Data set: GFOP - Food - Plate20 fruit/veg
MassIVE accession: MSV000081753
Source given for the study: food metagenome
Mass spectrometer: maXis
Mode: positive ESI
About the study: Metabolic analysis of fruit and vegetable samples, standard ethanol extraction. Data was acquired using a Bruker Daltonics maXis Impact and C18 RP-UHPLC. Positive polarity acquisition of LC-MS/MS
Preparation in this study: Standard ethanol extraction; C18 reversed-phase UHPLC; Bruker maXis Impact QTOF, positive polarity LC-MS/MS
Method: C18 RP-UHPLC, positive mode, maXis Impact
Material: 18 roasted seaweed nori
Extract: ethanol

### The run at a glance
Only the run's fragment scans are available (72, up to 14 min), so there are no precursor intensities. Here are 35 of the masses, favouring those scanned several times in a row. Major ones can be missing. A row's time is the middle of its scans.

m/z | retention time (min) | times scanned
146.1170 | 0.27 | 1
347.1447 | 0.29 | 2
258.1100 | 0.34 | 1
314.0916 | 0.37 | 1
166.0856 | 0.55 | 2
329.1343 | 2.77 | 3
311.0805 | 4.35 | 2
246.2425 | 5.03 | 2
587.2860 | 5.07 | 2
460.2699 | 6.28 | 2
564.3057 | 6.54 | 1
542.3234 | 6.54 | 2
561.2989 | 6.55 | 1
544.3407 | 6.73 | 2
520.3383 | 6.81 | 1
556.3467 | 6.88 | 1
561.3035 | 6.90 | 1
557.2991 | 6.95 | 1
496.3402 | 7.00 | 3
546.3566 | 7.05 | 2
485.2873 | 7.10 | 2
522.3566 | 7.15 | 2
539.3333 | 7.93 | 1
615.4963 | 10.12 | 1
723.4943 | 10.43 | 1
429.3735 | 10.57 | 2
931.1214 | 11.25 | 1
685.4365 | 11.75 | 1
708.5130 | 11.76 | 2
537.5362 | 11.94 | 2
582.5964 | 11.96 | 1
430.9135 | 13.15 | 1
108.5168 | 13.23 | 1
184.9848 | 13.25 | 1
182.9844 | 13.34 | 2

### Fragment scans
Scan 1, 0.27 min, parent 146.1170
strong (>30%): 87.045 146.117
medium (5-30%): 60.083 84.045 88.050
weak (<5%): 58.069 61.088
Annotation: Tentatively Acetylcholine, CC(=O)OCC[N+](C)(C)C (C7H16NO2, [M]+).
Peaks: m/z 84.045 C4H6NO+ | m/z 87.045 C4H7O2+ (C3H9N lost) | m/z 146.117 C7H16NO2+ precursor
Ranked candidates for C7H16NO2 [M]+: Acetylcholine, CC(=O)OCC[N+](C)(C)C (0.70) | Deoxycarnitine, C[N+](C)(C)CCCC(=O)O (0.05) | not listed (0.25)

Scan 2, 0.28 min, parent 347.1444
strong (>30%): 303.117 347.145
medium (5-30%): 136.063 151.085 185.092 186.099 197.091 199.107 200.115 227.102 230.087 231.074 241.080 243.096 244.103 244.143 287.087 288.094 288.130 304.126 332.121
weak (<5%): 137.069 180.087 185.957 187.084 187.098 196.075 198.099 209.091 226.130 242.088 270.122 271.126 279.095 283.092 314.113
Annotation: [M+H]+ of C14H22N2O8. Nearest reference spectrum Porphyra-334, O=C(O)CN=C1CC(O)(CO)CC(NC(C(=O)O)C(C)O)=C1OC; the fit is partial, so an isomer is as likely.
Peaks: m/z 185.092 C8H13N2O3+ (C6H10O5 lost) | m/z 197.091 C9H13N2O3+ (C5H10O5 lost) | m/z 199.107 C9H15N2O3+ (C5H8O5 lost) | m/z 209.091 C10H13N2O3+ (C4H10O5 lost) | m/z 227.102 C10H15N2O4+ (C4H8O4 lost) | m/z 230.087 C6H16NO8+ (C8H7N lost) | m/z 241.080 C10H13N2O5+ (C4H10O3 lost) | m/z 243.096 C10H15N2O5+ (C4H8O3 lost) | m/z 244.103 C7H18NO8+ (C7H5N lost) | m/z 283.092 C12H15N2O6+ | m/z 287.087 C11H15N2O7+ (C3H8O lost) | m/z 288.130 C12H20N2O6+• | m/z 303.117 C12H19N2O7+ (C2H4O lost) | m/z 347.145 C14H23N2O8+ precursor

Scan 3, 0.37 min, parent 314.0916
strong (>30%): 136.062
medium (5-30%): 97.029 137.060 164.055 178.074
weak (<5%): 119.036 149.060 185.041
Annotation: Putatively 5'-Deoxy-5'-(methylsulfinyl)adenosine (C11H15N5O4S, [M+H]+): CS(=O)CC1OC(n2cnc3c(N)ncnc32)C(O)C1O.
Peaks: m/z 97.029 C5H5O2+ | m/z 119.036 C5H3N4+ (C6H13NO4S lost) | m/z 136.062 C5H6N5+ protonated adenine

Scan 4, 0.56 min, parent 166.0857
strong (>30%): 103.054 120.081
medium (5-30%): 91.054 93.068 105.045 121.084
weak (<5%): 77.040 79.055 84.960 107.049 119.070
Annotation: C9H11NO2, seen as [M+H]+. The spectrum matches Phenylalanine, NC(Cc1ccccc1)C(=O)O (MSI level 2).
Peaks: m/z 79.055 C6H7+ (*c1ccccc1) | m/z 91.054 C7H7+ benzyl/tropylium | m/z 103.054 C8H7+ (CH5NO2 lost) | m/z 107.049 C7H7O+ (C2H5NO lost) | m/z 120.081 C8H10N+ phenylalanine immonium

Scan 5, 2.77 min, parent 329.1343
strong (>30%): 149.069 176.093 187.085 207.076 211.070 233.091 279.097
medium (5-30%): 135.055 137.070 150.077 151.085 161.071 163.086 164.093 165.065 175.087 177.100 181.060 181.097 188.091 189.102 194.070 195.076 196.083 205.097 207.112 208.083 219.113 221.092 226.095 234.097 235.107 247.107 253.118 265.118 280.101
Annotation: C14H21N2O7+; most likely C14H20N2O7 as [M+H]+. No structure assigned.
Peaks: m/z 135.055 C7H7N2O+ (C7H14O6 lost) | m/z 137.070 C7H9N2O+ (C7H12O6 lost) | m/z 150.077 C5H12NO4+ (C9H9NO3 lost) | m/z 161.071 C9H9N2O+ (C5H12O6 lost) | m/z 163.086 C9H11N2O+ (C5H10O6 lost) | m/z 164.093 C9H12N2O+• | m/z 165.065 C8H9N2O2+ (C6H12O5 lost) | m/z 175.087 C10H11N2O+ (C4H10O6 lost) | m/z 176.093 C10H12N2O+• | m/z 181.060 C8H9N2O3+ (C6H12O4 lost) | m/z 181.097 C9H13N2O2+ (C5H8O5 lost) | m/z 189.102 C11H13N2O+ (C3H8O6 lost) | m/z 195.076 C9H11N2O3+ (C5H10O4 lost) | m/z 196.083 C9H12N2O3+• | m/z 205.097 C11H13N2O2+ (C3H8O5 lost) | m/z 207.076 C10H11N2O3+ (C4H10O4 lost) | m/z 207.112 C11H15N2O2+ (C3H6O5 lost) | m/z 208.083 C7H14NO6+ (C7H7NO lost) | m/z 211.070 C9H11N2O4+ (C5H10O3 lost) | m/z 219.113 C12H15N2O2+ (C2H6O5 lost) | m/z 221.092 C11H13N2O3+ (C3H8O4 lost) | m/z 226.095 C10H14N2O4+• | m/z 233.091 C12H13N2O3+ | m/z 235.107 C12H15N2O3+ (C2H6O4 lost) | m/z 247.107 C13H15N2O3+ | m/z 253.118 C12H17N2O4+ (C2H4O3 lost) | m/z 265.118 C13H17N2O4+ (CH2O2 + H2O lost) | m/z 279.097 C13H15N2O5+
Ranked candidates for C14H20N2O7 [M+H]+: CC=C(NC1=C(OC)C(=NCC(=O)O)CC(O)(CO)C1)C(=O)O (0.21) | COC1=C(NC(C(=O)O)C(C)O)C=C(CO)CC1=NCC(=O)O (in silico) (0.07) | not listed (0.72)

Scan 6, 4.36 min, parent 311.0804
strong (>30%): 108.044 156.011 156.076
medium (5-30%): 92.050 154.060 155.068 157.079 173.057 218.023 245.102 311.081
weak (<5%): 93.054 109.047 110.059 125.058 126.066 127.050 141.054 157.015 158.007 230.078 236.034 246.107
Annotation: Likely Sulfadimethoxine, COc1cc(NS(=O)(=O)c2ccc(N)cc2)nc(OC)n1 (C12H14N4O4S, [M+H]+).
Peaks: m/z 92.050 C6H6N+ (*c1ccc(N)cc1) | m/z 108.044 C6H6NO+ | m/z 156.011 C6H6NO2S+ (*S(=O)(=O)c1ccc(N)cc1) | m/z 156.076 C6H10N3O2+ (*Nc1cc(OC)nc(OC)n1) | m/z 218.023 C6H8N3O4S+ (*S(=O)(=O)Nc1cc(OC)nc(OC)n1) | m/z 245.102 C12H13N4O2+ (H2O2S lost) | m/z 311.081 C12H15N4O4S+ precursor
Ranked candidates for C12H14N4O4S [M+H]+: Sulfadimethoxine, COc1cc(NS(=O)(=O)c2ccc(N)cc2)nc(OC)n1 (0.79) | sulphamoprine, COc1cc(OC)nc(NS(=O)(=O)c2ccc(N)cc2)n1 (0.09) | Sulfadoxine, COc1ncnc(NS(=O)(=O)c2ccc(N)cc2)c1OC (0.05) | not listed (0.07)

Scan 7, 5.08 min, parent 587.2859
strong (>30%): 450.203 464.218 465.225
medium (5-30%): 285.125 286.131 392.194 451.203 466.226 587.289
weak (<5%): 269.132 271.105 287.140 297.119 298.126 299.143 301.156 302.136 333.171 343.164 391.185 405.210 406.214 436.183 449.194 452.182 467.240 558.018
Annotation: C33H39N4O6+; most likely C33H38N4O6 as [M+H]+. No structure assigned. Class: Tetrapyrroles and derivatives.
Peaks: m/z 450.203 C25H28N3O5+ (C8H11NO lost) | m/z 464.218 C26H30N3O5+ (C7H9NO lost) | m/z 465.225 C28H33O6+ (C5H6N4 lost) | m/z 587.289 C33H39N4O6+ precursor

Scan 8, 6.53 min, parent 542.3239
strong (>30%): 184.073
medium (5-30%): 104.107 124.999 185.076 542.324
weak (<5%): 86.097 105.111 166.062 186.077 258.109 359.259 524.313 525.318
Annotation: lysophosphatidylcholine; LPC 20:5; C28H48NO7P; [M+H]+.
Peaks: m/z 86.097 C5H12N+ | m/z 104.107 C5H14NO+ | m/z 124.999 C2H6O4P+ | m/z 184.073 C5H15NO4P+ | m/z 542.324 C28H49NO7P+ precursor

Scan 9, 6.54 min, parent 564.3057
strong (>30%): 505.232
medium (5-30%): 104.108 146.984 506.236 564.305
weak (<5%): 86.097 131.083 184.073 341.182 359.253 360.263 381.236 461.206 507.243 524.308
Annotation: Appears at about the same time as scan 8, and together they fit one molecule, C28H48NO7P, as [M+H]+ there and [M+Na]+ here. Probably LPC 20:5, C28H48NO7P, as [M+Na]+.
Peaks: m/z 104.108 C5H14NO+ | m/z 146.984 C4H4O4P+ | m/z 461.206 C23H35NaO6P+ (C5H13NO lost) | m/z 505.232 C25H39NaO7P+ (C3H9N lost) | m/z 564.305 C28H48NNaO7P+ precursor

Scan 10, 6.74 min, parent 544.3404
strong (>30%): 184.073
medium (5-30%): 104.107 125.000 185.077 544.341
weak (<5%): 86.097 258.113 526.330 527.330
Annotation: [M+H]+ of LPC 20:4, C28H50NO7P (rule-based lipid annotation).
Peaks: m/z 104.107 C5H14NO+ | m/z 125.000 C2H6O4P+ | m/z 184.073 C5H15NO4P+ | m/z 544.341 C28H51NO7P+ precursor

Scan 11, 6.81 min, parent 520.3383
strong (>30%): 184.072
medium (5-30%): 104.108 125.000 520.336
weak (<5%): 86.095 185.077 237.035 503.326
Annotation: Level 3: LPC 18:2 | C26H50NO7P | [M+H]+.
Peaks: m/z 104.108 C5H14NO+ | m/z 125.000 C2H6O4P+ | m/z 184.072 C5H15NO4P+ | m/z 520.336 C26H51NO7P+ precursor

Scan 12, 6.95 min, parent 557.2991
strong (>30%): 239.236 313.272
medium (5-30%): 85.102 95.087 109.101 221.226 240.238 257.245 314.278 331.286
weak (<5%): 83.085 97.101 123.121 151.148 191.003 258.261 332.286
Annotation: Tentatively the lipid SQMG 16:0 (C25H48O11S, [M+H]+).
Peaks: m/z 83.085 C6H11+ | m/z 85.102 C6H13+ | m/z 109.101 C8H13+ | m/z 221.226 C16H29+ | m/z 239.236 C16H31O+ | m/z 313.272 C19H37O3+ | m/z 331.286 C19H39O4+

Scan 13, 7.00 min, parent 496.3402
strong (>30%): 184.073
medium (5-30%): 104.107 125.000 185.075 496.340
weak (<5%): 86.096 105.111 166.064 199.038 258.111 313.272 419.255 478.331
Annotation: [M+H]+ of LPC 16:0, C24H50NO7P (rule-based lipid annotation).
Peaks: m/z 104.107 C5H14NO+ | m/z 125.000 C2H6O4P+ | m/z 184.073 C5H15NO4P+ | m/z 313.272 C19H37O3+ (C5H14NO4P lost) | m/z 478.331 C24H49NO6P+ (H2O lost) | m/z 496.340 C24H51NO7P+ precursor

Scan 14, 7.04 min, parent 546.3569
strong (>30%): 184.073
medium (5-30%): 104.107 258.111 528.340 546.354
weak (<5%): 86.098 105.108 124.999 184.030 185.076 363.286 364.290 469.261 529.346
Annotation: [M+H]+ of LPC 20:3, C28H52NO7P (rule-based lipid annotation).
Peaks: m/z 104.107 C5H14NO+ | m/z 184.073 C5H15NO4P+ | m/z 546.354 C28H53NO7P+ precursor

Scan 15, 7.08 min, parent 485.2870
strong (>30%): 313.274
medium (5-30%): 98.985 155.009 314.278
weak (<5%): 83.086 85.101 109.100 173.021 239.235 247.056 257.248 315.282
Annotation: [M+H]+ of LPG 16:0, C22H45O9P; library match, given at the level the spectrum supports.
Peaks: m/z 155.009 C3H8O5P+ | m/z 173.021 C3H10O6P+ | m/z 239.235 C16H31O+ | m/z 257.248 C16H33O2+ | m/z 313.274 C19H37O3+ (C3H9O6P lost)

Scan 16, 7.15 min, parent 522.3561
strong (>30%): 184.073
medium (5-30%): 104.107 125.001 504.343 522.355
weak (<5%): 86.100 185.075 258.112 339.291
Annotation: Fragments are those of a lysophosphatidylcholine. Mass fits LPC 18:1, C26H52NO7P, as [M+H]+.
Peaks: m/z 104.107 C5H14NO+ | m/z 184.073 C5H15NO4P+ | m/z 504.343 C26H51NO6P+ (H2O lost) | m/z 522.355 C26H53NO7P+ precursor

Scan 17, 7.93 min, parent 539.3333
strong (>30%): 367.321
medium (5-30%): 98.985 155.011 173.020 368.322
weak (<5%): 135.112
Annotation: Probably LPG 20:1, C26H51O9P, as [M+H]+.
Peaks: m/z 98.985 H4O4P+ | m/z 155.011 C3H8O5P+ | m/z 173.020 C3H10O6P+ | m/z 367.321 C23H43O3+ (C3H9O6P lost)

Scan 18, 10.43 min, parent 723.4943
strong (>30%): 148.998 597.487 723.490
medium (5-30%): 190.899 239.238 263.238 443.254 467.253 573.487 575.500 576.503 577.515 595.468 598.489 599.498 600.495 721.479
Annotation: Tentatively CCCCCC=CCC=CCCCCCCCC(=O)OCC(COP(=O)(O)OCC)OC(=O)CCCCCCCCCCCCCCC or a related isomer (C39H73O8P, [M+Na]+). Class: Glycerophospholipids.
Peaks: m/z 148.998 C2H7NaO4P+ | m/z 239.238 C16H31O+ | m/z 263.238 C18H31O+ | m/z 467.253 C23H41NaO6P+ | m/z 599.498 C37H68NaO4+ (C2H5O4P lost) | m/z 723.490 C39H73NaO8P+ precursor

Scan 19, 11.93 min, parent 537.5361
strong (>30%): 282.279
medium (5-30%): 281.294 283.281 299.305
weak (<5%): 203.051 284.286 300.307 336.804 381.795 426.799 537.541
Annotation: Tentatively N-[2-(hexadecanoylamino)ethyl]hexadecanamide, CCCCCCCCCCCCCCCC(=O)NCCNC(=O)CCCCCCCCCCCCCCC or a related isomer (C34H68N2O2, [M+H]+). Class: Fatty Acyls.
Peaks: m/z 281.294 C18H37N2+ | m/z 282.279 C18H36NO+ | m/z 299.305 C18H39N2O+ | m/z 537.541 C34H69N2O2+ precursor

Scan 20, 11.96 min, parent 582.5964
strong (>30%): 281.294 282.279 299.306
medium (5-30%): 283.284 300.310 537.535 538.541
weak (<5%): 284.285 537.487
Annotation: [M+NH4]+ of C36H72N2O2; probably N-[2-(hexadecanoylamino)ethyl]octadecanamide, CCCCCCCCCCCCCCCCCC(=O)NCCNC(=O)CCCCCCCCCCCCCCC or a near isomer.
Peaks: m/z 281.294 C18H37N2+ | m/z 282.279 C18H36NO+ | m/z 299.306 C18H39N2O+ | m/z 537.535 C34H69N2O2+ (C2H7N lost)

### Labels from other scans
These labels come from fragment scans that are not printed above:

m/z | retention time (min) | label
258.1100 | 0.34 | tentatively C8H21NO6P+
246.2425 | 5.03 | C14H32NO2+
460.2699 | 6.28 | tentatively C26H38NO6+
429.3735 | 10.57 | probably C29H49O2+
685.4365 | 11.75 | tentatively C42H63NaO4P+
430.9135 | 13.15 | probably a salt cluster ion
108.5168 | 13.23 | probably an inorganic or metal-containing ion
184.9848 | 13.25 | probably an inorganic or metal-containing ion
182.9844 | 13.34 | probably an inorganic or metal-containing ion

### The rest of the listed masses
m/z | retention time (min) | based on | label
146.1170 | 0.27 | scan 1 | tentatively Acetylcholine, C7H16NO2 [M]+
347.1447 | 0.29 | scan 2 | tentatively Porphyra-334 or an isomer, C14H22N2O8 [M+H]+
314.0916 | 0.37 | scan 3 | putatively 5'-Deoxy-5'-(methylsulfinyl)adenosine, C11H15N5O4S [M+H]+
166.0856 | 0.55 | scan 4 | putatively Phenylalanine, C9H11NO2 [M+H]+
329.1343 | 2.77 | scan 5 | probably C14H20N2O7 [M+H]+
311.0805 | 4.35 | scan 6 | likely Sulfadimethoxine, C12H14N4O4S [M+H]+, often an added standard
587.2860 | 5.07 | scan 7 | probably C33H38N4O6 [M+H]+
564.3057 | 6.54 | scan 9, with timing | probably [M+Na]+ of the molecule that gives 542.3234 (LPC 20:5)
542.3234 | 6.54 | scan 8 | LPC 20:5, C28H48NO7P [M+H]+
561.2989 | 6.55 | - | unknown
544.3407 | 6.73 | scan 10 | LPC 20:4, C28H50NO7P [M+H]+
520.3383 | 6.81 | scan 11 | LPC 18:2, C26H50NO7P [M+H]+
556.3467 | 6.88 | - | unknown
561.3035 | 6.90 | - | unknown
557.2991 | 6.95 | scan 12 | tentatively SQMG 16:0, C25H48O11S [M+H]+
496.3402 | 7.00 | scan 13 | LPC 16:0, C24H50NO7P [M+H]+
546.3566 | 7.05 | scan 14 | LPC 20:3, C28H52NO7P [M+H]+
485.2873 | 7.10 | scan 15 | putatively LPG 16:0, C22H45O9P [M+H]+
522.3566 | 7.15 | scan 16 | LPC 18:1, C26H52NO7P [M+H]+
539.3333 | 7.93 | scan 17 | likely LPG 20:1, C26H51O9P [M+H]+
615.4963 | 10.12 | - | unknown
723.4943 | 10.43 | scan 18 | tentatively CCCCCC=CCC=CCCCCCCCC(=O)OCC(COP(=O)(O)OCC)OC(=O)CCCCCCCCCCCCCCC or an isomer, C39H73O8P [M+Na]+
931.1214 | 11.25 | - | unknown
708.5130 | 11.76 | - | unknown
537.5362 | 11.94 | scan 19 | tentatively N-[2-(hexadecanoylamino)ethyl]hexadecanamide or an isomer, C34H68N2O2 [M+H]+, usually a lab contaminant
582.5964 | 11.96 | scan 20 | likely N-[2-(hexadecanoylamino)ethyl]octadecanamide or an isomer, C36H72N2O2 [M+NH4]+, usually a lab contaminant

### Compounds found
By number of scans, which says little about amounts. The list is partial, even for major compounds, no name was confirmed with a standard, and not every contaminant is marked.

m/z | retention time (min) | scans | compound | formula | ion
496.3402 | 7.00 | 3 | LPC 16:0 | C24H50NO7P | [M+H]+
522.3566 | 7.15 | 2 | LPC 18:1 | C26H52NO7P | [M+H]+
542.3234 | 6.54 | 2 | LPC 20:5 | C28H48NO7P | [M+H]+
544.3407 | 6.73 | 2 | LPC 20:4 | C28H50NO7P | [M+H]+
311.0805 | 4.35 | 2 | likely Sulfadimethoxine, often an added standard | C12H14N4O4S | [M+H]+
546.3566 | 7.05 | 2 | LPC 20:3 | C28H52NO7P | [M+H]+
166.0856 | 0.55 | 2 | putatively Phenylalanine | C9H11NO2 | [M+H]+
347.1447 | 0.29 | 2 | tentatively Porphyra-334 or an isomer | C14H22N2O8 | [M+H]+
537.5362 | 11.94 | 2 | tentatively N-[2-(hexadecanoylamino)ethyl]hexadecanamide or an isomer, usually a lab contaminant | C34H68N2O2 | [M+H]+
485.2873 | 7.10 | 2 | putatively LPG 16:0 | C22H45O9P | [M+H]+
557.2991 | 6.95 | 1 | tentatively SQMG 16:0 | C25H48O11S | [M+H]+
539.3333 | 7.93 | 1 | likely LPG 20:1 | C26H51O9P | [M+H]+
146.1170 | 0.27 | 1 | tentatively Acetylcholine | C7H16NO2 | [M]+
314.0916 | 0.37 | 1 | putatively 5'-Deoxy-5'-(methylsulfinyl)adenosine | C11H15N5O4S | [M+H]+
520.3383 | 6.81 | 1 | LPC 18:2 | C26H50NO7P | [M+H]+
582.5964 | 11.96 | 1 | likely N-[2-(hexadecanoylamino)ethyl]octadecanamide or an isomer, usually a lab contaminant | C36H72N2O2 | [M+NH4]+
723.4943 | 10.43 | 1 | tentatively CCCCCC=CCC=CCCCCCCCC(=O)OCC(COP(=O)(O)OCC)OC(=O)CCCCCCCCCCCCCCC or an isomer | C39H73O8P | [M+Na]+